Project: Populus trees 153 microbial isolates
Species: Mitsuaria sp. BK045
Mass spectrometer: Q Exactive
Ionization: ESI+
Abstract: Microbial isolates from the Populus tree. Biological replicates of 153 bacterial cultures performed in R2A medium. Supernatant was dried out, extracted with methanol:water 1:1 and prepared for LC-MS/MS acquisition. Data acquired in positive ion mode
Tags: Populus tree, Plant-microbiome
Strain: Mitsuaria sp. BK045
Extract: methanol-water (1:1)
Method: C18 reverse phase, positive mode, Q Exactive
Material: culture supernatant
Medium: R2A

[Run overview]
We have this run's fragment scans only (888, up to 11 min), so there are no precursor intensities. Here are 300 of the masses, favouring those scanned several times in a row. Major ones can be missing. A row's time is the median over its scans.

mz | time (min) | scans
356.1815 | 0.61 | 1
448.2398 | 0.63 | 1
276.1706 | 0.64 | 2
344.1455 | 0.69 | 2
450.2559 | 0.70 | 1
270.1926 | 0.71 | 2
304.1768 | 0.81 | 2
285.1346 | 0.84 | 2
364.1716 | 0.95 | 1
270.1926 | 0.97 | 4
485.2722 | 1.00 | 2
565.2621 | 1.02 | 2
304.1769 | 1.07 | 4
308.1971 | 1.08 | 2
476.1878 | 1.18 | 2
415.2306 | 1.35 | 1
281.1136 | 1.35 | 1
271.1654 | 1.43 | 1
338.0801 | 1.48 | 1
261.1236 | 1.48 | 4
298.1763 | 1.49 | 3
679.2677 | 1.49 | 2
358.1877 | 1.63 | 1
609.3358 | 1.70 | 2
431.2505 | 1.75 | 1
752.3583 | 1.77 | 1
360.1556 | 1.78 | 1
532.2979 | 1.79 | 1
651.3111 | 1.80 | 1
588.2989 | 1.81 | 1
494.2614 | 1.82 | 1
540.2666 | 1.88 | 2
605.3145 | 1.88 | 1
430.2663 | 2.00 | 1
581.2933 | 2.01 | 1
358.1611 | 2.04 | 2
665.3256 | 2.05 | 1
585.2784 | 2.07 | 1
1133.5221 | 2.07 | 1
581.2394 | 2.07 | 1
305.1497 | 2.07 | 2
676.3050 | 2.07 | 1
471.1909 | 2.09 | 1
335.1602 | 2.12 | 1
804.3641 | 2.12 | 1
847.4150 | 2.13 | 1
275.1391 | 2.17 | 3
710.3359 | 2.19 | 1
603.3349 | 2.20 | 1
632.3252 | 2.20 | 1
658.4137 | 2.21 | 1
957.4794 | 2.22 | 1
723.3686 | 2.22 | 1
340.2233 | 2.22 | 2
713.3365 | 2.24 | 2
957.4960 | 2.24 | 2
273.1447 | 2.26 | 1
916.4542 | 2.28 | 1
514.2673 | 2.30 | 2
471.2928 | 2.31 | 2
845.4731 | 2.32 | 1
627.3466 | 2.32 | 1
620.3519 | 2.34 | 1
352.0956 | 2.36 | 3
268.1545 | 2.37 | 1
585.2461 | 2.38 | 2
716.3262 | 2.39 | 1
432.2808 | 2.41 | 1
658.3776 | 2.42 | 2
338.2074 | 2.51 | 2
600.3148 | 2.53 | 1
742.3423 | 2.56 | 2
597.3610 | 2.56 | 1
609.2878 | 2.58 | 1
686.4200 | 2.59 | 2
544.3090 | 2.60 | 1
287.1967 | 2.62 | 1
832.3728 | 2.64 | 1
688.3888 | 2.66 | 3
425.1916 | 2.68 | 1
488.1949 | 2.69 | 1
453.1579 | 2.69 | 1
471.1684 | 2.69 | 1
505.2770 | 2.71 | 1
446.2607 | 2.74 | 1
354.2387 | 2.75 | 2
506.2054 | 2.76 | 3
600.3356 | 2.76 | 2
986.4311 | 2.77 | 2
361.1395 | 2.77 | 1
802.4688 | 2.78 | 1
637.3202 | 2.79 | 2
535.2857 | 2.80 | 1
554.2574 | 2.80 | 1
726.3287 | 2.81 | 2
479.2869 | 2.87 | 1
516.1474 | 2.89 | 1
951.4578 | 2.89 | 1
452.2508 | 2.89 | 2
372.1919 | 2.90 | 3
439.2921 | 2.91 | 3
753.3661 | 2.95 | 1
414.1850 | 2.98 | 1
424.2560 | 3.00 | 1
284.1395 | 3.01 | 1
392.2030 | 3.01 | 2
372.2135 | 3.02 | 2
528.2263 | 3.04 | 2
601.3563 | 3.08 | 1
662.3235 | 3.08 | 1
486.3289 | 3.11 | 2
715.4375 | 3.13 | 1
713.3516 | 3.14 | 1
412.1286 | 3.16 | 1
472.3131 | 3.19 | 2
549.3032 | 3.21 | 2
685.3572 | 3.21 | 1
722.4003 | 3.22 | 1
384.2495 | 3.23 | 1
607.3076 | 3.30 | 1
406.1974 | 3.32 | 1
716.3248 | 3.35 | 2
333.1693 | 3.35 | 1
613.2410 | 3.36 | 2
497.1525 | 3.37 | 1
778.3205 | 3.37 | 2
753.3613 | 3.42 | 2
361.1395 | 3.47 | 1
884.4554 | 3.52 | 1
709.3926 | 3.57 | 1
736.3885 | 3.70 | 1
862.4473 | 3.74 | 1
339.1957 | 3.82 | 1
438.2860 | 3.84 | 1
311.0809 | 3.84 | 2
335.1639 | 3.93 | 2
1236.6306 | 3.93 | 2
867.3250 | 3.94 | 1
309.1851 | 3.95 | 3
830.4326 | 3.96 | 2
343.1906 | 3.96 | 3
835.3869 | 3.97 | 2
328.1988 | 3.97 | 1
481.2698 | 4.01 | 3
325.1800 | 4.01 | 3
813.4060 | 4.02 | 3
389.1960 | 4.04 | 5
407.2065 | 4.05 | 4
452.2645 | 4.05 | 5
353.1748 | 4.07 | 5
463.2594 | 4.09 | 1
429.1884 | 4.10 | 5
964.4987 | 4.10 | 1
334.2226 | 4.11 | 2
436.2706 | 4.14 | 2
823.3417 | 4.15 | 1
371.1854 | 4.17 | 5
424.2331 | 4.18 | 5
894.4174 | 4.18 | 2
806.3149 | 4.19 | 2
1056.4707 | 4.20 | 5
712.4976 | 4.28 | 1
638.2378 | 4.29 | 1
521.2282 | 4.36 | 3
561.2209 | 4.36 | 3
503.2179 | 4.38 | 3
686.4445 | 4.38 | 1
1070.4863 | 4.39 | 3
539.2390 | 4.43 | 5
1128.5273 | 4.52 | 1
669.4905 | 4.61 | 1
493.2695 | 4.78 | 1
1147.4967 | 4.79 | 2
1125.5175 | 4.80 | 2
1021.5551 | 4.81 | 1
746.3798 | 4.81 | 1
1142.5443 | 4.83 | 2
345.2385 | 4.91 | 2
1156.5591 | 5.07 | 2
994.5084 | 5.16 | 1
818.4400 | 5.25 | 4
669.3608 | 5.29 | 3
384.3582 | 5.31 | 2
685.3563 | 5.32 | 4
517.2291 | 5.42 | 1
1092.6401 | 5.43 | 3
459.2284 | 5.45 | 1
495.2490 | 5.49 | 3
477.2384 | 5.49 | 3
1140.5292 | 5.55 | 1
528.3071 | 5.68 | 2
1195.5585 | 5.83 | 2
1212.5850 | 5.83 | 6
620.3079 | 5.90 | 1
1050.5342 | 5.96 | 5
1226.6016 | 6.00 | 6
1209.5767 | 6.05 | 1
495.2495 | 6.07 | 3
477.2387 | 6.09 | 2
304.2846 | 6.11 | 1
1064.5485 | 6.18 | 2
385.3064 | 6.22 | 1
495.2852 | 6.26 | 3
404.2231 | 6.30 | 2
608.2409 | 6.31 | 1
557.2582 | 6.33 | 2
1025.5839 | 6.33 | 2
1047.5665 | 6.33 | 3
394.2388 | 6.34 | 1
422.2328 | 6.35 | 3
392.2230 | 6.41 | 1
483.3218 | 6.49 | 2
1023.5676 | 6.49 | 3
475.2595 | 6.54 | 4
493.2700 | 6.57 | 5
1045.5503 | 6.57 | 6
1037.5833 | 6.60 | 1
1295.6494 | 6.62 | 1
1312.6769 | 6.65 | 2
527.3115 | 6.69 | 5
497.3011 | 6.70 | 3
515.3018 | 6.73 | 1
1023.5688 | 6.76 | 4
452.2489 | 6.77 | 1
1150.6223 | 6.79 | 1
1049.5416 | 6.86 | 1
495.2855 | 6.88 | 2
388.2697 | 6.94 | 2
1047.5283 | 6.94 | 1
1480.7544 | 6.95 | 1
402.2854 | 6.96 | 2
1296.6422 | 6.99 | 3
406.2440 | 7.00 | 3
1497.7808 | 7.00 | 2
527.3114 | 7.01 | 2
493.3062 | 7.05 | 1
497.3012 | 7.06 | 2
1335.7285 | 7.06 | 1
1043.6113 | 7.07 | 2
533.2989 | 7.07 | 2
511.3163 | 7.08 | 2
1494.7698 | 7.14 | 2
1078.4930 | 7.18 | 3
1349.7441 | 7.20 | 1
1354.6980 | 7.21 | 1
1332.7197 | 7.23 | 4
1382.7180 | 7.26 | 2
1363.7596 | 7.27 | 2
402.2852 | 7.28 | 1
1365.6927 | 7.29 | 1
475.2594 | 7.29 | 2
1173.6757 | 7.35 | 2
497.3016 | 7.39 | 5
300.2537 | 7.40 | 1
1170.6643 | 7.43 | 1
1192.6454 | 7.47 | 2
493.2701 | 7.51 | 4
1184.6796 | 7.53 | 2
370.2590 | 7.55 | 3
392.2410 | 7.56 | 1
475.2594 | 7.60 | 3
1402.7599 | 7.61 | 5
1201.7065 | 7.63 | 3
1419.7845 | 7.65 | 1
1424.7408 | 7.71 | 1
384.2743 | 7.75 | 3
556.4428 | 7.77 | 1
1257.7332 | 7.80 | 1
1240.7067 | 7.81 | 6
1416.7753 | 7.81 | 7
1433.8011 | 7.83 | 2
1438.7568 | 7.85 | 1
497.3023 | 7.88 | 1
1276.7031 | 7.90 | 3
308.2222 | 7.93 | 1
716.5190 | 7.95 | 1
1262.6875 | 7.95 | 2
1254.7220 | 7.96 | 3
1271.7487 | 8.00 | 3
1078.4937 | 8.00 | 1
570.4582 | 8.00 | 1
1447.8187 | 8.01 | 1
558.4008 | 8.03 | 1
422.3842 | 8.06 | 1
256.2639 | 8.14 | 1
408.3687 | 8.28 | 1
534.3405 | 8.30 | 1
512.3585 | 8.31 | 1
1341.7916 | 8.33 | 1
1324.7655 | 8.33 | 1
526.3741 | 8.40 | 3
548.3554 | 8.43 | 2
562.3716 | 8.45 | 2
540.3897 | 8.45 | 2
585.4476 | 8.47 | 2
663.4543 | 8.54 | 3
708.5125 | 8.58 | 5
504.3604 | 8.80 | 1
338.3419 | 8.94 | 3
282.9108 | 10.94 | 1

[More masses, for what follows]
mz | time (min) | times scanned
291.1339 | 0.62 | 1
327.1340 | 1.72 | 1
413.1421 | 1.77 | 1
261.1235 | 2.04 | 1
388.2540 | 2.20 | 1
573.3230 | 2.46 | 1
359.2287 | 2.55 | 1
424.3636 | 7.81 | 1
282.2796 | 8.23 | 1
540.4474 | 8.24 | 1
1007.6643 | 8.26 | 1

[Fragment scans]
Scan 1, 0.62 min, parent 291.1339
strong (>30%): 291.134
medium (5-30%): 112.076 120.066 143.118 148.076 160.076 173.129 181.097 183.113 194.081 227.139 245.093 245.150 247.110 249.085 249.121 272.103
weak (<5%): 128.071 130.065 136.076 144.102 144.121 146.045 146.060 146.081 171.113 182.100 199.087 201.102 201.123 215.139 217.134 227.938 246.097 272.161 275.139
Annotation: Tentatively 2-(butanoylamino)-3-(5-hydroxy-1H-indol-3-yl)propanoic acid, CCCC(=O)NC(Cc1c[nH]c2ccc(O)cc12)C(=O)O or a related isomer (C15H18N2O4, [M+H]+). Estimated probability 0.50.
Candidates for C15H18N2O4 [M+H]+, with the chance of each:
- 2-(butanoylamino)-3-(5-hydroxy-1H-indol-3-yl)propanoic acid, CCCC(=O)NC(Cc1c[nH]c2ccc(O)cc12)C(=O)O 43%
- something else 57%
Assigned peaks:
- 291.134: precursor
- 245.093: C13H13N2O3+ (loss of C2H6O)
- 217.134: C13H17N2O+ (loss of C2H2O3)
- 201.102: C12H13N2O+ (loss of C3H6O3)
- 199.087: C12H11N2O+ (loss of C3H8O3)
- 194.081: C10H12NO3+ (loss of C5H7NO)
- 183.113: C9H15N2O2+
- 181.097: C9H13N2O2+
- 171.113: C8H15N2O2+
- 160.076: C10H10NO+
- 148.076: C9H10NO+
- 146.081: C6H12NO3+
- 146.060: C9H8NO+
- 146.045: C5H8NO4+
- 144.102: C7H14NO2+
- 143.118: C7H15N2O+
- 136.076: C8H10NO+
- 130.065: C9H8N+
- 128.071: C6H10NO2+
- 120.066: C4H10NO3+
- 112.076: C6H10NO+

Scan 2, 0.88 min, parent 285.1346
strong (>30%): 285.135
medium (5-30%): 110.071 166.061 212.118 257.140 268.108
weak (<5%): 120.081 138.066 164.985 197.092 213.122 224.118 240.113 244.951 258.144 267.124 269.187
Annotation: Tentatively CYCLO(-HIS-PHE), O=C1NC(Cc2cnc[nH]2)C(=O)NC1Cc1ccccc1 or a related isomer (C15H16N4O2, [M+H]+). Estimated probability 0.65. Likely class: Carboxylic acids and derivatives.
Assigned peaks:
- 285.135: precursor
- 268.108: C15H14N3O2+ (loss of NH3)
- 257.140: C14H17N4O+ (loss of CO)
- 240.113: C14H14N3O+ (loss of CH3NO)
- 212.118: C13H14N3+ (loss of C2H3NO2)
- 166.061: C7H8N3O2+
- 138.066: C6H8N3O+
- 120.081: C8H10N+
- 110.071: C5H8N3+

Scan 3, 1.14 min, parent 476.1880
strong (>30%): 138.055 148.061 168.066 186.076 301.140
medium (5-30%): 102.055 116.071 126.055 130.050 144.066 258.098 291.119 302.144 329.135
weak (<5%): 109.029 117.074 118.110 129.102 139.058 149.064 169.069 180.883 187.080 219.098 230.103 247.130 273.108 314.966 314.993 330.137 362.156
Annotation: [M+H]+ of (anNAM)-Ae (C19H29N3O11); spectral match. CC(=O)NC1C2OCC(O2)C(O)C1OC(C)C(=O)NC(C)C(=O)NC(CCC(=O)O)C(=O)O. Compound class: Organic acids and derivatives / Carboxylic acids and derivatives.
Assigned peaks:
- 329.135: C14H21N2O7+ from *C(=O)C(C)NC(=O)C(C)OC1C(O)C2COC(O2)C1NC(C)=O
- 301.140: C13H21N2O6+ from *C(C)NC(=O)C(C)OC1C(O)C2COC(O2)C1NC(C)=O
- 258.098: C11H16NO6+ from *C(=O)C(C)OC1C(O)C2COC(O2)C1NC(C)=O
- 230.103: C10H16NO5+ from *C(C)OC1C(O)C2COC(O2)C1NC(C)=O
- 186.076: C8H12NO4+ from *C1C(O)C2COC(O2)C1NC(C)=O
- 168.066: C8H10NO3+
- 148.061: C5H10NO4+ from *NC(CCC(=O)O)C(=O)O
- 144.066: C6H10NO3+
- 138.055: C7H8NO2+
- 130.050: C5H8NO3+
- 129.102: C6H13N2O+
- 126.055: C6H8NO2+
- 116.071: C5H10NO2+
- 102.055: C4H8NO2+

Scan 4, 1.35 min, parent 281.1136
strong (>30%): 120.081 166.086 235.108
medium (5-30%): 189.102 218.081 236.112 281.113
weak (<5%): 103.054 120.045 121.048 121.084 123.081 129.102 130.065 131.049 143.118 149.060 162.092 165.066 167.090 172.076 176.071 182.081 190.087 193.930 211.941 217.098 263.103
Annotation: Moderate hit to Asp-Phe, NC(CC(=O)O)C(=O)NC(Cc1ccccc1)C(=O)O; C13H16N2O5 as [M+H]+. The formula is firmer than the structure. Compound class: Organic acids and derivatives > Carboxylic acids and derivatives.
Assigned peaks:
- 281.113: precursor
- 235.108: C12H15N2O3+ (loss of CH2O2)
- 217.098: C12H13N2O2+ (loss of CH2O2 + H2O)
- 172.076: C11H10NO+
- 166.086: C9H12NO2+
- 149.060: C9H9O2+
- 131.049: C9H7O+
- 130.065: C9H8N+
- 120.081: C8H10N+
- 103.054: C8H7+

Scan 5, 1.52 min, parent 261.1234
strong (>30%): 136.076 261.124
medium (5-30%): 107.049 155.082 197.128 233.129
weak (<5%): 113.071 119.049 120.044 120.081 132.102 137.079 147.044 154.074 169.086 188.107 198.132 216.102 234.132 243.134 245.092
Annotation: Formula C14H16N2O3, ion [M+H]+. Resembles cyclo(tyrosyl-prolyl) (O=C1C(Cc2ccc(O)cc2)N=C(O)C2CCCN12) but not peak for peak; possibly an isomer.
Assigned peaks:
- 261.124: precursor
- 233.129: C13H17N2O2+ (loss of CO)
- 188.107: C12H14NO+ (loss of C2H3NO2)
- 155.082: C7H11N2O2+
- 147.044: C9H7O2+
- 136.076: C8H10NO+
- 119.049: C8H7O+
- 113.071: C5H9N2O+
- 107.049: C7H7O+

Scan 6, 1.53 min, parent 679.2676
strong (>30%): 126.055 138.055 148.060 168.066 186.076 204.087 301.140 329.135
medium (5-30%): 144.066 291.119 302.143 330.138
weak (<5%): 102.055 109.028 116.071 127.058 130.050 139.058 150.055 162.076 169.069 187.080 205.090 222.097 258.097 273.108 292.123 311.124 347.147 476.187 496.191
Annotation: Putatively (NAG)(anNAM)-Ae (C27H42N4O16, [M+H]+): CC(=O)NC1C(OC2C3COC(O3)C(NC(C)=O)C2OC(C)C(=O)NC(C)C(=O)NC(CCC(=O)O)C(=O)O)OC(CO)C(O)C1O. Class: Organic acids and derivatives / Carboxylic acids and derivatives.
Assigned peaks:
- 329.135: C14H21N2O7+
- 301.140: C13H21N2O6+
- 291.119: C11H19N2O7+ from *OC(C)C(=O)NC(C)C(=O)NC(CCC(=O)O)C(=O)O
- 204.087: C8H14NO5+ HexNAc oxonium
- 186.076: C8H12NO4+
- 168.066: C8H10NO3+
- 148.060: C5H10NO4+ from *NC(CCC(=O)O)C(=O)O
- 144.066: C6H10NO3+
- 138.055: C7H8NO2+
- 126.055: C6H8NO2+
- 116.071: C5H10NO2+

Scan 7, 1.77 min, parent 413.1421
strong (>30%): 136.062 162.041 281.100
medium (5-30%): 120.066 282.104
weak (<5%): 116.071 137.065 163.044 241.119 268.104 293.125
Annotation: [M+H]+, C15H20N6O8, CC(O)C(NC(=O)Nc1ncnc2c1ncn2C1OC(CO)C(O)C1O)C(=O)O, N6-Threonylcarbamoyladenosine [level 2]. Compound class: Purine nucleosides.
Assigned peaks:
- 281.100: C10H13N6O4+ from *n1cnc2c(NC(=O)NC(C(=O)O)C(C)O)ncnc21
- 268.104: C10H14N5O4+ from *Nc1ncnc2c1ncn2C1OC(CO)C(O)C1O
- 162.041: C6H4N5O+
- 136.062: C5H6N5+ protonated adenine
- 120.066: C4H10NO3+ from *NC(C(=O)O)C(C)O

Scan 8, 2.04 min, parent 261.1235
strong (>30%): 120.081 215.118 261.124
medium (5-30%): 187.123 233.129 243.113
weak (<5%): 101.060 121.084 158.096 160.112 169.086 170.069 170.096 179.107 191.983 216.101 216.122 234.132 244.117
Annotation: Likely cyclo(-L-Phe-D-6-Hyp), O=C1C(Cc2ccccc2)N=C(O)C2(O)CCCN12 or a close isomer (C14H16N2O3, [M+H]+). Estimated probability 0.72.
Assigned peaks:
- 261.124: precursor
- 243.113: C14H15N2O2+ (loss of H2O)
- 233.129: C13H17N2O2+ (loss of CO)
- 215.118: C13H15N2O+ (loss of CH2O2)
- 187.123: C12H15N2+ (loss of C2H2O3)
- 170.096: C12H12N+ (loss of C2H5NO3)
- 120.081: C8H10N+

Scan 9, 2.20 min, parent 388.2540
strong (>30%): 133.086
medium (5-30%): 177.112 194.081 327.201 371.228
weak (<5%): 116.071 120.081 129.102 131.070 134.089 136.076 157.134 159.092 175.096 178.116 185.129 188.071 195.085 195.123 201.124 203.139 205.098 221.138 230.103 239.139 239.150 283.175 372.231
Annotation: Octaethylene glycol, OCCOCCOCCOCCOCCOCCOCCOCCO; C16H34O9, [M+NH4]+. No standard was run. Estimated probability 0.90.
Candidates for C16H34O9 [M+NH4]+, with the chance of each:
- Octaethylene glycol, OCCOCCOCCOCCOCCOCCOCCOCCO 90%
- something else 10%
Assigned peaks:
- 371.228: C16H35O9+ (loss of NH3)
- 327.201: C14H31O8+ from *OCCOCCOCCOCCOCCOCCOCCO
- 283.175: C12H27O7+ from *OCCOCCOCCOCCOCCOCCO
- 194.081: C10H12NO3+
- 177.112: C8H17O4+ from *CCOCCOCCOCCO
- 133.086: C6H13O3+ from *CCOCCOCCO

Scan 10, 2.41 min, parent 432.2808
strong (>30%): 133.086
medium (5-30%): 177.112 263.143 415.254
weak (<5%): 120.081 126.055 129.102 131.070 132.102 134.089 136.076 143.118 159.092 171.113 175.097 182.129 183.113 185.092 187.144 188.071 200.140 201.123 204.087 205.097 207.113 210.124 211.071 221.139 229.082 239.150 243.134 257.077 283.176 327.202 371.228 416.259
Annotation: [M+NH4]+ of C18H38O10, probably Nonaethylene glycol, OCCOCCOCCOCCOCCOCCOCCOCCOCCO. Estimated probability 0.88. Likely class: Organooxygen compounds.
Candidates for C18H38O10 [M+NH4]+, with the chance of each:
- Nonaethylene glycol, OCCOCCOCCOCCOCCOCCOCCOCCOCCO 88%
- something else 12%
Assigned peaks:
- 415.254: C18H39O10+ (loss of NH3)
- 177.112: C8H17O4+ from *CCOCCOCCOCCO
- 133.086: C6H13O3+ from *CCOCCOCCO

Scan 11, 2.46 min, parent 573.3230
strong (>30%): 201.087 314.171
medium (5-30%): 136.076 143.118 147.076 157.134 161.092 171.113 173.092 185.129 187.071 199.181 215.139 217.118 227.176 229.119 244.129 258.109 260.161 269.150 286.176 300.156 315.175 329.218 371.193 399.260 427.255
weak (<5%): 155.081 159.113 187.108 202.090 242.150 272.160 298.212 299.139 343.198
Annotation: Tentatively O=C1CCC(=O)N(O)CCCCCNC(=O)CCC(=O)N(O)CCCCNC(=O)CCC(=O)N(O)CCCCN1 or a related isomer (C25H44N6O9, [M+H]+). Estimated probability 0.64. Likely class: Macrolactams. This scan alone may not settle the call.
Candidates for C25H44N6O9 [M+H]+, with the chance of each:
- O=C1CCC(=O)N(O)CCCCCNC(=O)CCC(=O)N(O)CCCCNC(=O)CCC(=O)N(O)CCCCN1 46%
- something else 54%
Assigned peaks:
- 427.255: C20H35N4O6+
- 371.193: C16H27N4O6+
- 329.218: C15H29N4O4+
- 314.171: C14H24N3O5+
- 300.156: C13H22N3O5+
- 298.212: C15H28N3O3+
- 286.176: C13H24N3O4+
- 269.150: C13H21N2O4+
- 260.161: C11H22N3O4+
- 258.109: C10H16N3O5+
- 244.129: C10H18N3O4+
- 229.119: C10H17N2O4+
- 227.176: C12H23N2O2+
- 217.118: C9H17N2O4+
- 215.139: C10H19N2O3+
- 201.087: C8H13N2O4+
- 199.181: C11H23N2O+
- 187.108: C8H15N2O3+
- 187.071: C7H11N2O4+
- 185.129: C9H17N2O2+
- 173.092: C7H13N2O3+
- 171.113: C8H15N2O2+
- 161.092: C6H13N2O3+
- 157.134: C8H17N2O+
- 147.076: C5H11N2O3+
- 143.118: C7H15N2O+
- 136.076: C8H10NO+

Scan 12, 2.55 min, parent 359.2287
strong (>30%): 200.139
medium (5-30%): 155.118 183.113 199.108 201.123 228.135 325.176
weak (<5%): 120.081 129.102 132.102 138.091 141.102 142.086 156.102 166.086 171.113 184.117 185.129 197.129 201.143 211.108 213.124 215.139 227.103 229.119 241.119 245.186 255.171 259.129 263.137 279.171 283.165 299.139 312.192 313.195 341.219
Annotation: Tentatively Asn-Leu-Ile, CCC(C)C(NC(=O)C(CC(C)C)NC(=O)C(N)CC(N)=O)C(=O)O or a related isomer (C16H30N4O5, [M+H]+). Estimated probability 0.51. Likely class: Polypeptides.
Assigned peaks:
- 245.186: C12H25N2O3+
- 228.135: C10H18N3O3+
- 213.124: C10H17N2O3+
- 201.123: C9H17N2O3+
- 200.139: C9H18N3O2+
- 199.108: C9H15N2O3+
- 183.113: C9H15N2O2+
- 155.118: C8H15N2O+

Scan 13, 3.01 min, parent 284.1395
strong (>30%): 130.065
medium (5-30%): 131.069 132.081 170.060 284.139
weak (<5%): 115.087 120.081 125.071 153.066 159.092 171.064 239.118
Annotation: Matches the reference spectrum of cyclo(L-Trp-L-Pro). Formula C16H17N3O2, ion [M+H]+, structure O=C1NC(Cc2c[nH]c3ccccc23)C(=O)N2CCCC12.
Assigned peaks:
- 284.139: precursor
- 239.118: C15H15N2O+ (loss of CH3NO)
- 170.060: C11H8NO+
- 159.092: C10H11N2+ tryptophan immonium
- 153.066: C7H9N2O2+ from *C1NC(=O)C2CCCN2C1=O
- 132.081: C9H10N+ from *Cc1c[nH]c2ccccc12
- 130.065: C9H8N+ indolylmethyl (quinolinium)
- 125.071: C6H9N2O+
- 115.087: C5H11N2O+

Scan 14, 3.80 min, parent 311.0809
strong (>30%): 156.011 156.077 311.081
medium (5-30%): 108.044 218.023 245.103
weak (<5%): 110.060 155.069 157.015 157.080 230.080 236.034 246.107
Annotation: [M+H]+ of Sulfadimethoxine (C12H14N4O4S); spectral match. COc1cc(NS(=O)(=O)c2ccc(N)cc2)nc(OC)n1. Compound class: Benzenoids > Benzene and substituted derivatives.
Assigned peaks:
- 311.081: precursor
- 245.103: C12H13N4O2+ (loss of H2O2S)
- 218.023: C6H8N3O4S+ from *S(=O)(=O)Nc1cc(OC)nc(OC)n1
- 156.077: C6H10N3O2+ from *Nc1cc(OC)nc(OC)n1
- 156.011: C6H6NO2S+ from *S(=O)(=O)c1ccc(N)cc1
- 108.044: C6H6NO+

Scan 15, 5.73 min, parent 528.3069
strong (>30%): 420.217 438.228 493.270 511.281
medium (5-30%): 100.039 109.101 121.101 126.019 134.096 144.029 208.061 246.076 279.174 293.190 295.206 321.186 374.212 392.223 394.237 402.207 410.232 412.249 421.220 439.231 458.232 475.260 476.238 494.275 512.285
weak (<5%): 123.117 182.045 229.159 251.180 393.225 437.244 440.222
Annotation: Tentatively Maltophilin, CCC1CC2CC3C4CC=CC(=O)NCCC(O)C5NC(=O)C(=C(O)C=CC4CC(=O)C3C2C1C)C5=O or a related isomer (C29H38N2O6, [M+NH4]+). Estimated probability 0.51.
Candidates for C29H38N2O6 [M+NH4]+, with the chance of each:
- Maltophilin, CCC1CC2CC3C4CC=CC(=O)NCCC(O)C5NC(=O)C(=C(O)C=CC4CC(=O)C3C2C1C)C5=O 10%
- something else 90%
Assigned peaks:
- 511.281: C29H39N2O6+ (loss of NH3)
- 493.270: C29H37N2O5+ (loss of H2O + NH3)
- 475.260: C29H35N2O4+ (loss of 2 H2O + NH3)
- 438.228: C26H32NO5+ (loss of C3H10N2O)
- 437.244: C26H33N2O4+ (loss of C3H9NO2)
- 420.217: C26H30NO4+
- 412.249: C25H34NO4+
- 410.232: C25H32NO4+
- 402.207: C26H28NO3+
- 394.237: C25H32NO3+
- 392.223: C25H30NO3+
- 321.186: C22H25O2+
- 295.206: C21H27O+
- 293.190: C21H25O+
- 279.174: C20H23O+
- 251.180: C19H23+
- 246.076: C13H12NO4+
- 229.159: C16H21O+
- 208.061: C10H10NO4+
- 182.045: C8H8NO4+
- 144.029: C5H6NO4+
- 134.096: C9H12N+
- 126.019: C5H4NO3+
- 123.117: C9H15+
- 121.101: C9H13+
- 109.101: C8H13+
- 100.039: C4H6NO2+

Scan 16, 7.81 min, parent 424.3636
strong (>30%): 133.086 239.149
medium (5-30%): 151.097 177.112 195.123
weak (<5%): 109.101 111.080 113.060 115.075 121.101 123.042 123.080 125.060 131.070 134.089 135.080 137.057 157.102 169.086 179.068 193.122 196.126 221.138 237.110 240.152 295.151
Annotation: Likely Laureth-5, CCCCCCCCCCCCOCCOCCOCCOCCOCCO or a close isomer (C22H46O6, [M+NH4]+). Estimated probability 0.79. Likely class: Organooxygen compounds.
Candidates for C22H46O6 [M+NH4]+, with the chance of each:
- Laureth-5, CCCCCCCCCCCCOCCOCCOCCOCCOCCO 44%
- CCCCCCCCCCC(C)OCCOCCOCCOCCOCCO 17%
- CCCCCCCCCC(CC)OCCOCCOCCOCCOCCO 4%
- CCCCCCCC(CCCC)OCCOCCOCCOCCOCCO 3%
- something else 32%
Assigned peaks:
- 239.149: C10H23O6+
- 195.123: C8H19O5+
- 151.097: C6H15O4+

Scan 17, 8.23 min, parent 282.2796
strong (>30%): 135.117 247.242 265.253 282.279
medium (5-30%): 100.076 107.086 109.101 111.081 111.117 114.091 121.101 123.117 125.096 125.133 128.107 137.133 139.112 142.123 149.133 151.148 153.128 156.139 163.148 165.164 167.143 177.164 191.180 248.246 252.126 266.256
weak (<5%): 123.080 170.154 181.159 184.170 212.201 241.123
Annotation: A weak lead: FA 18:1 amide, C18H35NO, [M+H]+. Estimated probability 0.52.
Assigned peaks:
- 282.279: precursor
- 265.253: C18H33O+ (loss of NH3)
- 247.242: C18H31+ (loss of H2O + NH3)
- 212.201: C13H26NO+ (loss of C5H10)
- 184.170: C11H22NO+ (loss of C7H14)
- 181.159: C12H21O+
- 170.154: C10H20NO+
- 167.143: C11H19O+
- 165.164: C12H21+
- 156.139: C9H18NO+
- 153.128: C10H17O+
- 151.148: C11H19+
- 149.133: C11H17+
- 142.123: C8H16NO+
- 139.112: C9H15O+
- 137.133: C10H17+
- 135.117: C10H15+
- 128.107: C7H14NO+
- 125.133: C9H17+
- 125.096: C8H13O+
- 123.117: C9H15+
- 123.080: C8H11O+
- 121.101: C9H13+
- 114.091: C6H12NO+
- 111.117: C8H15+
- 111.081: C7H11O+
- 109.101: C8H13+
- 107.086: C8H11+
- 100.076: C5H10NO+

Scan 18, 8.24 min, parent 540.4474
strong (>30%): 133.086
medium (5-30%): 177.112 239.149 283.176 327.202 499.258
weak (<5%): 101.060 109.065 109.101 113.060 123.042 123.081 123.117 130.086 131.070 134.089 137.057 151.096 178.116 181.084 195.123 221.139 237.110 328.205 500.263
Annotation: Tentatively CCCCCCCCCCCCCCOCCOCCOCCOCCOCCOCCOCCO or a related isomer (C28H58O8, [M+NH4]+). Estimated probability 0.51. Likely class: Organooxygen compounds.
Assigned peaks:
- 327.202: C14H31O8+
- 283.176: C12H27O7+
- 239.149: C10H23O6+

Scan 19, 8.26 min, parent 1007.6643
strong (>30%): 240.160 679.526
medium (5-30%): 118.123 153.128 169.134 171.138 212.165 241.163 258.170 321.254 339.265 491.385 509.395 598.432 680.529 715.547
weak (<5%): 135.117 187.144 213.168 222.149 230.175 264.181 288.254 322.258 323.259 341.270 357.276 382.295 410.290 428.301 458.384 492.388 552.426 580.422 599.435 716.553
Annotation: Tentatively CCCCCCCC(CC(=O)NC(CO)C(=O)NC(CO)CC(C)C)OC(=O)CC(CCCCCCC)OC(=O)CC(CCCCCCC)OC1OC(C)C(O)C(OC2OC(C)C(O)C(O)C2O)C1O or a related isomer (C51H94N2O17, [M+H]+). Estimated probability 0.52. Likely class: Fatty Acyls.
Candidates for C51H94N2O17 [M+H]+, with the chance of each:
- CCCCCCCC(CC(=O)NC(CO)C(=O)NC(CO)CC(C)C)OC(=O)CC(CCCCCCC)OC(=O)CC(CCCCCCC)OC1OC(C)C(O)C(OC2OC(C)C(O)C(O)C2O)C1O 19%
- something else 81%
Assigned peaks:
- 715.547: C39H75N2O9+
- 679.526: C39H71N2O7+
- 598.432: C33H60NO8+
- 509.395: C29H53N2O5+
- 491.385: C29H51N2O4+
- 428.301: C23H42NO6+
- 339.265: C19H35N2O3+
- 321.254: C19H33N2O2+
- 258.170: C13H24NO4+
- 240.160: C13H22NO3+
- 222.149: C13H20NO2+
- 212.165: C12H22NO2+
- 171.138: C10H19O2+
- 169.134: C9H17N2O+
- 153.128: C10H17O+
- 118.123: C6H16NO+

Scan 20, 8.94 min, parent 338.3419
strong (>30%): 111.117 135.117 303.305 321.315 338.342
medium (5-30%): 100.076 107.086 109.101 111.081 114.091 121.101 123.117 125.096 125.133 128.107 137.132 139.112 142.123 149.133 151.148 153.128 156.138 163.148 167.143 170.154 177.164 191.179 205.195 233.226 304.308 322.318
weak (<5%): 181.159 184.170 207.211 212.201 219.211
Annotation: [M+H]+ of FA 22:1 amide, C22H43NO; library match, given at the level the spectrum supports. Class: fatty acid amide.
Assigned peaks:
- 338.342: precursor
- 321.315: C22H41O+ (loss of NH3)
- 303.305: C22H39+ (loss of H2O + NH3)
- 212.201: C13H26NO+
- 207.211: C15H27+
- 184.170: C11H22NO+
- 181.159: C12H21O+
- 177.164: C13H21+
- 170.154: C10H20NO+
- 167.143: C11H19O+
- 163.148: C12H19+
- 156.138: C9H18NO+
- 153.128: C10H17O+
- 151.148: C11H19+
- 149.133: C11H17+
- 142.123: C8H16NO+
- 139.112: C9H15O+
- 137.132: C10H17+
- 135.117: C10H15+
- 128.107: C7H14NO+
- 125.133: C9H17+
- 123.117: C9H15+
- 121.101: C9H13+
- 114.091: C6H12NO+
- 111.117: C8H15+
- 109.101: C8H13+

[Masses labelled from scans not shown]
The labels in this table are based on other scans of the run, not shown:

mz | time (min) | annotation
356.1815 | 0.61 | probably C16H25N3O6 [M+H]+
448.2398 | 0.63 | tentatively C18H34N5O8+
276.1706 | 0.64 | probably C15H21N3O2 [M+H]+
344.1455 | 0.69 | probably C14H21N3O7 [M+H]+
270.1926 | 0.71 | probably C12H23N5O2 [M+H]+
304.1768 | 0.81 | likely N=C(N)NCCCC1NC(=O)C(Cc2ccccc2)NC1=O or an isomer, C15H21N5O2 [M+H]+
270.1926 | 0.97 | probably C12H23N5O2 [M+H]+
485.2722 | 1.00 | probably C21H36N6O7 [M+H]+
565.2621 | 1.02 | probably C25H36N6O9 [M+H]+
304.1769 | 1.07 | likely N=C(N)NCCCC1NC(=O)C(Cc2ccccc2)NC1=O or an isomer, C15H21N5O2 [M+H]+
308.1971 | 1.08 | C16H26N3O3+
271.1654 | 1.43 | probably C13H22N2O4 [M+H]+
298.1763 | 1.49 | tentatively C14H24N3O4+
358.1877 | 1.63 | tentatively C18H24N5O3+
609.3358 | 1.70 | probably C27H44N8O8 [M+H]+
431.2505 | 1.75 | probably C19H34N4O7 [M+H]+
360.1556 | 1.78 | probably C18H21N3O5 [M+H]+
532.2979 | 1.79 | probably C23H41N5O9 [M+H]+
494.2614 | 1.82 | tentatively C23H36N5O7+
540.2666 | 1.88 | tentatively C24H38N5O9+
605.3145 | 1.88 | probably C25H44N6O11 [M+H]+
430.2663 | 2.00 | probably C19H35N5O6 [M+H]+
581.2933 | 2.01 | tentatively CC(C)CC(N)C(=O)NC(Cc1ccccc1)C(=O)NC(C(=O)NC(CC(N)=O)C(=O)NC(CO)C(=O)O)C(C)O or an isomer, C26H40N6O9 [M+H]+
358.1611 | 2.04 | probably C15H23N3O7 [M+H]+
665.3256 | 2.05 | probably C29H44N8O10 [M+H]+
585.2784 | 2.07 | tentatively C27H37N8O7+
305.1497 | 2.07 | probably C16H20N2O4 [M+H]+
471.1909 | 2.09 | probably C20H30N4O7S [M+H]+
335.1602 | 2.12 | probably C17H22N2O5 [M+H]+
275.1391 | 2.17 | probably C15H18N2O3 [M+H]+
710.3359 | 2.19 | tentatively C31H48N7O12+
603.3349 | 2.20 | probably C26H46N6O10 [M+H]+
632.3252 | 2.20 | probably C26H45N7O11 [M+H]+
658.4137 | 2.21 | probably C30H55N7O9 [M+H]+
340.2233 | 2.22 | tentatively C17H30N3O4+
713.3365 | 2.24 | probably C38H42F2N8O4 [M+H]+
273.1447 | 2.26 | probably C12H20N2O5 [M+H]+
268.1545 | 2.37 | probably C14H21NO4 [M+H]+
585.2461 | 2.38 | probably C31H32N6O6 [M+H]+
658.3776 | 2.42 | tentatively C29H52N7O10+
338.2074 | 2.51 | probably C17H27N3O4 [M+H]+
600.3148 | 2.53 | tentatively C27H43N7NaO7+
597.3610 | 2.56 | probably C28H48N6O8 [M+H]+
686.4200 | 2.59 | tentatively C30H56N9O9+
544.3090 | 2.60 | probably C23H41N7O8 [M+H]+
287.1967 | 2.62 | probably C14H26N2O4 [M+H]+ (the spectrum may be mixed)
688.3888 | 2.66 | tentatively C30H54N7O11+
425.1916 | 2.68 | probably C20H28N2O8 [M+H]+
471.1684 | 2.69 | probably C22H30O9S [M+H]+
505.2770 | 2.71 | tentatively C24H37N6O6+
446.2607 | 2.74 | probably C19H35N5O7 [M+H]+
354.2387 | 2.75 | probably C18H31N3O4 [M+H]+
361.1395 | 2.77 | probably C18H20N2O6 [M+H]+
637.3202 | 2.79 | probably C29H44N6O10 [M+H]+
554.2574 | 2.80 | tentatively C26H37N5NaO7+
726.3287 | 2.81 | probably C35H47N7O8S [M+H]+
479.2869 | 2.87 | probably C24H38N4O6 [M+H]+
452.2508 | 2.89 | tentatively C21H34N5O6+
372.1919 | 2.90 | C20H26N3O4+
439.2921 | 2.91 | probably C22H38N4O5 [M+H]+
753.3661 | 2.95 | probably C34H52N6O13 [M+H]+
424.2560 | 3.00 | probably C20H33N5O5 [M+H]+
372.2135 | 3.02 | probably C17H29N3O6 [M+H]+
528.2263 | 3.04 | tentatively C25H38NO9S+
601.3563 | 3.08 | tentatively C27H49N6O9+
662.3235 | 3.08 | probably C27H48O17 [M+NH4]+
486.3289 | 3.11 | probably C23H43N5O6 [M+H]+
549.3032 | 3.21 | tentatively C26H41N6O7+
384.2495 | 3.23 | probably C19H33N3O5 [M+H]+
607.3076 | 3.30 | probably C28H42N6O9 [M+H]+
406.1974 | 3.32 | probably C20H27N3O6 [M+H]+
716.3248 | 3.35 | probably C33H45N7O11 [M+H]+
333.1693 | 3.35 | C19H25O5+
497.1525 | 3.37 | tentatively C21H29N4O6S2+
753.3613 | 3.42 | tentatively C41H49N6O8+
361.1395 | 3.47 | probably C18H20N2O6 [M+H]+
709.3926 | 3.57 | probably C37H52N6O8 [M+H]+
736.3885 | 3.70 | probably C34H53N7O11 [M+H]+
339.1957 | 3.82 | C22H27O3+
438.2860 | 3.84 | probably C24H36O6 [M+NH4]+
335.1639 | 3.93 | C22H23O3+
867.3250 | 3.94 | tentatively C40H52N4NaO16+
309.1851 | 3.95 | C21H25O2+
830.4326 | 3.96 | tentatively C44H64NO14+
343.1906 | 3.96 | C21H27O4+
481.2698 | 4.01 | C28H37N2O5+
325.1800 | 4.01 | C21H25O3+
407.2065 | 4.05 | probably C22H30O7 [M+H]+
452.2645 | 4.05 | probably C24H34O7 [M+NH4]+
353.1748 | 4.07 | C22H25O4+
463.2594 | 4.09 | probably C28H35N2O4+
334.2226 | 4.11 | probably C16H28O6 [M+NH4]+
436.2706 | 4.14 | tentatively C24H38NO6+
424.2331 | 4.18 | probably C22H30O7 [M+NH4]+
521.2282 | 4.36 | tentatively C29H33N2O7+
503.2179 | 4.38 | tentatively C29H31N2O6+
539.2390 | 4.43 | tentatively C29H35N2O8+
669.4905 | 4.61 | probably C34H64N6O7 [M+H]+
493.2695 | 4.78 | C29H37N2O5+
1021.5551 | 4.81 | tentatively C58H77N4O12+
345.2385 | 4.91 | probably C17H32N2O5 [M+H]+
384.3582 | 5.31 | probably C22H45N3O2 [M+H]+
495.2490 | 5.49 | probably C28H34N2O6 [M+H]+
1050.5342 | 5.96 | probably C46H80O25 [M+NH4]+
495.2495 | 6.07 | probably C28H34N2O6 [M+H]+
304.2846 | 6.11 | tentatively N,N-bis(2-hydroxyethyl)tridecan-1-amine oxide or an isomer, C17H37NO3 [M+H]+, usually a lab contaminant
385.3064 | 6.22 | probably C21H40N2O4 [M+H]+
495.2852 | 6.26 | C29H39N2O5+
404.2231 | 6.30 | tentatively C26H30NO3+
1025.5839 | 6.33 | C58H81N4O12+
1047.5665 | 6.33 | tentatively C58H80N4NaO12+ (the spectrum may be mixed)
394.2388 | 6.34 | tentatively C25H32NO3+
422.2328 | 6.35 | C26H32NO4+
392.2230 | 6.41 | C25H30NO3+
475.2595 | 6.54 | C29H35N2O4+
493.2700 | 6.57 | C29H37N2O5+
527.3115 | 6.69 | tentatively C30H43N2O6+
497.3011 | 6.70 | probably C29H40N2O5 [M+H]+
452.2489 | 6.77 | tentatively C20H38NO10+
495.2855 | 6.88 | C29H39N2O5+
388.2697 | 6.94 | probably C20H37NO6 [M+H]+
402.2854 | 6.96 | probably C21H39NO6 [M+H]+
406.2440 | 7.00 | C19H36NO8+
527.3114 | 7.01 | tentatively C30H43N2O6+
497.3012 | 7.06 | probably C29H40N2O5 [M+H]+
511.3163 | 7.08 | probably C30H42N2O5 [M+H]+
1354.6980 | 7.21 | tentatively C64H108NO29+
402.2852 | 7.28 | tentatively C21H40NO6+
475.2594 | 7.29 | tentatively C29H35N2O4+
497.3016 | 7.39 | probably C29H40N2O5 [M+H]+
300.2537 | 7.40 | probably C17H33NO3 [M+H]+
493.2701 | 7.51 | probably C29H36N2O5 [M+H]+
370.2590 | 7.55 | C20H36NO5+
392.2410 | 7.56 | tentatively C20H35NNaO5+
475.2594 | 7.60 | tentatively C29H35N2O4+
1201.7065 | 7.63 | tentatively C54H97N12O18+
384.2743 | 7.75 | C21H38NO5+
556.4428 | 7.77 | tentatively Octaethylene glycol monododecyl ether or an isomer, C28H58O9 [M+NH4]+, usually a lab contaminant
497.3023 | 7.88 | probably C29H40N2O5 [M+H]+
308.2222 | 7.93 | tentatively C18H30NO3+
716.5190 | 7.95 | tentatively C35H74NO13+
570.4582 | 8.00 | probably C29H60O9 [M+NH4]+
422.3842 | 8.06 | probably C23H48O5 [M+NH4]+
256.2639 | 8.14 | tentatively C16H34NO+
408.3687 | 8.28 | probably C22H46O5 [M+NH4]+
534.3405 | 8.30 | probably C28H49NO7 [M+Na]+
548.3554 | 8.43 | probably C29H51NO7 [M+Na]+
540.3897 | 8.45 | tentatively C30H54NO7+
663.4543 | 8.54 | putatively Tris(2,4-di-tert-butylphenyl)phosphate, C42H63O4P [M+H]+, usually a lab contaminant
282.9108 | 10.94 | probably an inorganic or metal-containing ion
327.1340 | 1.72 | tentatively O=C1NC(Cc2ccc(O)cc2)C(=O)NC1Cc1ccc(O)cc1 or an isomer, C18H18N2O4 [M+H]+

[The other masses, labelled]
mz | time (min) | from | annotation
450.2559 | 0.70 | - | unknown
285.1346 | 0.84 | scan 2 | tentatively CYCLO(-HIS-PHE) or an isomer, C15H16N4O2 [M+H]+
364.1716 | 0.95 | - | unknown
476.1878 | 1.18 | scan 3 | putatively (anNAM)-Ae, C19H29N3O11 [M+H]+
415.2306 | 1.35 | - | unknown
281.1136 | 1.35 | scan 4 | tentatively Asp-Phe or an isomer, C13H16N2O5 [M+H]+
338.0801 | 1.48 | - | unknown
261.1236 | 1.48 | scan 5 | tentatively cyclo(tyrosyl-prolyl) or an isomer, C14H16N2O3 [M+H]+
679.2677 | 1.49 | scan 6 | putatively (NAG)(anNAM)-Ae, C27H42N4O16 [M+H]+
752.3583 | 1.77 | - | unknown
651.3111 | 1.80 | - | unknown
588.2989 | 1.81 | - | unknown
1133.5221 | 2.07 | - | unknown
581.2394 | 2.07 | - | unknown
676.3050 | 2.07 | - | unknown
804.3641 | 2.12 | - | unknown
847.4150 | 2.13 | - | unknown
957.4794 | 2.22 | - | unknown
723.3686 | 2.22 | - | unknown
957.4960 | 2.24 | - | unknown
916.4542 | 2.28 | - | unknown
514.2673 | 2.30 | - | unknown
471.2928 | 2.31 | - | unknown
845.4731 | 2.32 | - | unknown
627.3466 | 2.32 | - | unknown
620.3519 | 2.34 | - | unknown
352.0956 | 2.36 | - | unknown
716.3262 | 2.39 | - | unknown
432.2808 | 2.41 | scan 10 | likely Nonaethylene glycol, C18H38O10 [M+NH4]+, usually a lab contaminant
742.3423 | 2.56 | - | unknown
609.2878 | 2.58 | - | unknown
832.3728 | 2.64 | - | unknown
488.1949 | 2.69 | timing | probably [M+NH4]+ of the molecule that gives 471.1684 (C22H30O9S)
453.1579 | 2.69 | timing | probably [M+H-H2O]+ of the molecule that gives 471.1684 (C22H30O9S)
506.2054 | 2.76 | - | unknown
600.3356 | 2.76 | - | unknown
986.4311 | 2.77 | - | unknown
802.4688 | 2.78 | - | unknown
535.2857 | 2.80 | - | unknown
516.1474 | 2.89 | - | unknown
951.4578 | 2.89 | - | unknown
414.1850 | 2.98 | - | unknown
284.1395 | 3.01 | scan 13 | putatively cyclo(L-Trp-L-Pro), C16H17N3O2 [M+H]+
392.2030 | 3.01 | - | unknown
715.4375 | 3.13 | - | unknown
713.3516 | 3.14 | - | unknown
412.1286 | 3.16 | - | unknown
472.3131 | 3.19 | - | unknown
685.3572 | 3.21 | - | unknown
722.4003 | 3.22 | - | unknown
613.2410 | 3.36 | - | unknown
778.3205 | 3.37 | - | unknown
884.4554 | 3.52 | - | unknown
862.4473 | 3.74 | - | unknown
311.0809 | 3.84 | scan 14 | putatively Sulfadimethoxine, C12H14N4O4S [M+H]+, often an added standard
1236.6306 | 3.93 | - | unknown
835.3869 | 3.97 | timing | probably [2M+Na]+ of the molecule that gives 407.2065 (C22H30O7)
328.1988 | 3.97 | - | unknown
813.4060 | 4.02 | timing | probably [2M+H]+ of the molecule that gives 407.2065 (C22H30O7)
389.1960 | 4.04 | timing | probably [M+H-H2O]+ of the molecule that gives 407.2065 (C22H30O7)
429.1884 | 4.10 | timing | probably [M+Na]+ of the molecule that gives 407.2065 (C22H30O7)
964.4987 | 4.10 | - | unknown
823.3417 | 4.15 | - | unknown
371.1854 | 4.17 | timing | probably [M+H-2H2O]+ of the molecule that gives 424.2331 (C22H30O7)
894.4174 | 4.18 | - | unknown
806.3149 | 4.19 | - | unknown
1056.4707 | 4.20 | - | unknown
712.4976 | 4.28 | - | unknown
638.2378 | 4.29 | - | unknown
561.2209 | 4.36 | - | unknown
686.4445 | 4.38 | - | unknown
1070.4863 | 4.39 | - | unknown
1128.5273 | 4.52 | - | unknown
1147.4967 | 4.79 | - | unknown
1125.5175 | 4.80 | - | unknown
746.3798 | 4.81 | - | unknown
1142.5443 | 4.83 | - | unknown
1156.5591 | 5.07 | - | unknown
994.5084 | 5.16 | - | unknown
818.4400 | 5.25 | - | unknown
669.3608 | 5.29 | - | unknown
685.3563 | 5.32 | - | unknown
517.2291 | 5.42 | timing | probably [M+Na]+ of the molecule that gives 495.2490 (C28H34N2O6)
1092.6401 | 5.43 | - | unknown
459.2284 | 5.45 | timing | probably [M+H-2H2O]+ of the molecule that gives 495.2490 (C28H34N2O6)
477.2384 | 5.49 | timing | probably [M+H-H2O]+ of the molecule that gives 495.2490 (C28H34N2O6)
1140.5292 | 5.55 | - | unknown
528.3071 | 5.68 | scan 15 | tentatively Maltophilin or an isomer, C29H38N2O6 [M+NH4]+
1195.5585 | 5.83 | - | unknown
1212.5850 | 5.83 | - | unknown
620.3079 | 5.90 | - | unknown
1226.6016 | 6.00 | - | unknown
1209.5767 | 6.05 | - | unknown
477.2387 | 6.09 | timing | probably [M+H-H2O]+ of the molecule that gives 495.2495 (C28H34N2O6)
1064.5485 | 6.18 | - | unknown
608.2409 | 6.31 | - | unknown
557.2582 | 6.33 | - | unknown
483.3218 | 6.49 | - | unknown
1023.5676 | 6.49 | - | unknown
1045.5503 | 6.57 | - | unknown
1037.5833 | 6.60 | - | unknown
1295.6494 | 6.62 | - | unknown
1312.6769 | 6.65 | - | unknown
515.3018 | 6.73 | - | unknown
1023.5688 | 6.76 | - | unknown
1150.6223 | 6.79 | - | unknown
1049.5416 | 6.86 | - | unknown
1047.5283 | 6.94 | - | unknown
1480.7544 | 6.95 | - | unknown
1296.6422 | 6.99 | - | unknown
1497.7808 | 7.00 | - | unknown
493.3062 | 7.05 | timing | probably [M+H-H2O]+ of the molecule that gives 511.3163 (C30H42N2O5)
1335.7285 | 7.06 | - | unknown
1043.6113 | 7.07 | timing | probably [2M+Na]+ of the molecule that gives 511.3163 (C30H42N2O5)
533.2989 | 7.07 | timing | probably [M+Na]+ of the molecule that gives 511.3163 (C30H42N2O5)
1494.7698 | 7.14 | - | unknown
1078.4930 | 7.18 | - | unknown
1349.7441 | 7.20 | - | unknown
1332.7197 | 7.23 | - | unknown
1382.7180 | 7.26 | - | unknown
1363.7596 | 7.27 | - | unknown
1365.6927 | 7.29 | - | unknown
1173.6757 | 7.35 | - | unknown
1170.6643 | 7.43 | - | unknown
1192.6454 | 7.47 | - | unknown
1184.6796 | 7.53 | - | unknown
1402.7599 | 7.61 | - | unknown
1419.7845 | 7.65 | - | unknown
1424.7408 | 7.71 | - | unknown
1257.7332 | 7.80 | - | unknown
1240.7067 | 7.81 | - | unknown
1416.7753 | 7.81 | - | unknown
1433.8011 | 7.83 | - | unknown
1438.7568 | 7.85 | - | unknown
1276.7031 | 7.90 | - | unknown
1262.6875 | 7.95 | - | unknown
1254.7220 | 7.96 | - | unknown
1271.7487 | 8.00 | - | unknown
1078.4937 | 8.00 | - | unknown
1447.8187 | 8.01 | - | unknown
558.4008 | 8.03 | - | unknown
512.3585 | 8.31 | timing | probably [M+H]+ of the molecule that gives 534.3405 (C28H49NO7)
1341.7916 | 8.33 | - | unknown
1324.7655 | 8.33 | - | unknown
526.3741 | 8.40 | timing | probably [M+H]+ of the molecule that gives 548.3554 (C29H51NO7)
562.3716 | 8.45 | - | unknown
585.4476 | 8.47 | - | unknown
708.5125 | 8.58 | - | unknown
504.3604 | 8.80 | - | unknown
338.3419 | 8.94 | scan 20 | putatively FA 22:1 amide, C22H43NO [M+H]+, usually a lab contaminant
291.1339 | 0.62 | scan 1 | tentatively 2-(butanoylamino)-3-(5-hydroxy-1H-indol-3-yl)propanoic acid or an isomer, C15H18N2O4 [M+H]+
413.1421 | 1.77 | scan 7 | putatively N6-Threonylcarbamoyladenosine, C15H20N6O8 [M+H]+
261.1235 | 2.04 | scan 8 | likely cyclo(-L-Phe-D-6-Hyp) or an isomer, C14H16N2O3 [M+H]+
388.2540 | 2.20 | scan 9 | Octaethylene glycol, C16H34O9 [M+NH4]+, usually a lab contaminant
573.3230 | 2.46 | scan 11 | tentatively O=C1CCC(=O)N(O)CCCCCNC(=O)CCC(=O)N(O)CCCCNC(=O)CCC(=O)N(O)CCCCN1 or an isomer, C25H44N6O9 [M+H]+
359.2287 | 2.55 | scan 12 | tentatively Asn-Leu-Ile or an isomer, C16H30N4O5 [M+H]+
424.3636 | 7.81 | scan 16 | likely Laureth-5 or an isomer, C22H46O6 [M+NH4]+, usually a lab contaminant
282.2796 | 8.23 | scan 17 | tentatively FA 18:1 amide, C18H35NO [M+H]+, usually a lab contaminant
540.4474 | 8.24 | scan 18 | tentatively CCCCCCCCCCCCCCOCCOCCOCCOCCOCCOCCOCCO or an isomer, C28H58O8 [M+NH4]+, usually a lab contaminant
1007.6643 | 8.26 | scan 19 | tentatively CCCCCCCC(CC(=O)NC(CO)C(=O)NC(CO)CC(C)C)OC(=O)CC(CCCCCCC)OC(=O)CC(CCCCCCC)OC1OC(C)C(O)C(OC2OC(C)C(O)C(O)C2O)C1O or an isomer, C51H94N2O17 [M+H]+

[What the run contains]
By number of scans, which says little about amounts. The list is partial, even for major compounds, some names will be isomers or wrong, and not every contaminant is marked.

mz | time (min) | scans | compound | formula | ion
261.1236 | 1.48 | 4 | tentatively cyclo(tyrosyl-prolyl) or an isomer | C14H16N2O3 | [M+H]+
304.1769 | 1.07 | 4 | likely N=C(N)NCCCC1NC(=O)C(Cc2ccccc2)NC1=O or an isomer | C15H21N5O2 | [M+H]+
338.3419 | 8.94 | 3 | putatively FA 22:1 amide, usually a lab contaminant | C22H43NO | [M+H]+
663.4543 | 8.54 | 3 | putatively Tris(2,4-di-tert-butylphenyl)phosphate, usually a lab contaminant | C42H63O4P | [M+H]+
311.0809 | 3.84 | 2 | putatively Sulfadimethoxine, often an added standard | C12H14N4O4S | [M+H]+
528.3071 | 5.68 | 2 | tentatively Maltophilin or an isomer | C29H38N2O6 | [M+NH4]+
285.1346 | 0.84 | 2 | tentatively CYCLO(-HIS-PHE) or an isomer | C15H16N4O2 | [M+H]+
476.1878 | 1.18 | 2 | putatively (anNAM)-Ae | C19H29N3O11 | [M+H]+
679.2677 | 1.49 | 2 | putatively (NAG)(anNAM)-Ae | C27H42N4O16 | [M+H]+
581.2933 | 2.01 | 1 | tentatively CC(C)CC(N)C(=O)NC(Cc1ccccc1)C(=O)NC(C(=O)NC(CC(N)=O)C(=O)NC(CO)C(=O)O)C(C)O or an isomer | C26H40N6O9 | [M+H]+
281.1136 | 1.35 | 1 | tentatively Asp-Phe or an isomer | C13H16N2O5 | [M+H]+
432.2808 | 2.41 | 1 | likely Nonaethylene glycol, usually a lab contaminant | C18H38O10 | [M+NH4]+
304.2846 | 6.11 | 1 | tentatively N,N-bis(2-hydroxyethyl)tridecan-1-amine oxide or an isomer, usually a lab contaminant | C17H37NO3 | [M+H]+
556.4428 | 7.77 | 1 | tentatively Octaethylene glycol monododecyl ether or an isomer, usually a lab contaminant | C28H58O9 | [M+NH4]+
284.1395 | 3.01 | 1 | putatively cyclo(L-Trp-L-Pro) | C16H17N3O2 | [M+H]+
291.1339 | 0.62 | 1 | tentatively 2-(butanoylamino)-3-(5-hydroxy-1H-indol-3-yl)propanoic acid or an isomer | C15H18N2O4 | [M+H]+
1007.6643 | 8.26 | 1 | tentatively CCCCCCCC(CC(=O)NC(CO)C(=O)NC(CO)CC(C)C)OC(=O)CC(CCCCCCC)OC(=O)CC(CCCCCCC)OC1OC(C)C(O)C(OC2OC(C)C(O)C(O)C2O)C1O or an isomer | C51H94N2O17 | [M+H]+
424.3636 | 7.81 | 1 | likely Laureth-5 or an isomer, usually a lab contaminant | C22H46O6 | [M+NH4]+
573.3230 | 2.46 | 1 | tentatively O=C1CCC(=O)N(O)CCCCCNC(=O)CCC(=O)N(O)CCCCNC(=O)CCC(=O)N(O)CCCCN1 or an isomer | C25H44N6O9 | [M+H]+
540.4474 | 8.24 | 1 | tentatively CCCCCCCCCCCCCCOCCOCCOCCOCCOCCOCCOCCO or an isomer, usually a lab contaminant | C28H58O8 | [M+NH4]+
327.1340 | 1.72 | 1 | tentatively O=C1NC(Cc2ccc(O)cc2)C(=O)NC1Cc1ccc(O)cc1 or an isomer | C18H18N2O4 | [M+H]+
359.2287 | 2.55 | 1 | tentatively Asn-Leu-Ile or an isomer | C16H30N4O5 | [M+H]+
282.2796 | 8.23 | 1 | tentatively FA 18:1 amide, usually a lab contaminant | C18H35NO | [M+H]+
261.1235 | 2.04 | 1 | likely cyclo(-L-Phe-D-6-Hyp) or an isomer | C14H16N2O3 | [M+H]+
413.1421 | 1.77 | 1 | putatively N6-Threonylcarbamoyladenosine | C15H20N6O8 | [M+H]+
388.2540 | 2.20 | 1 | Octaethylene glycol, usually a lab contaminant | C16H34O9 | [M+NH4]+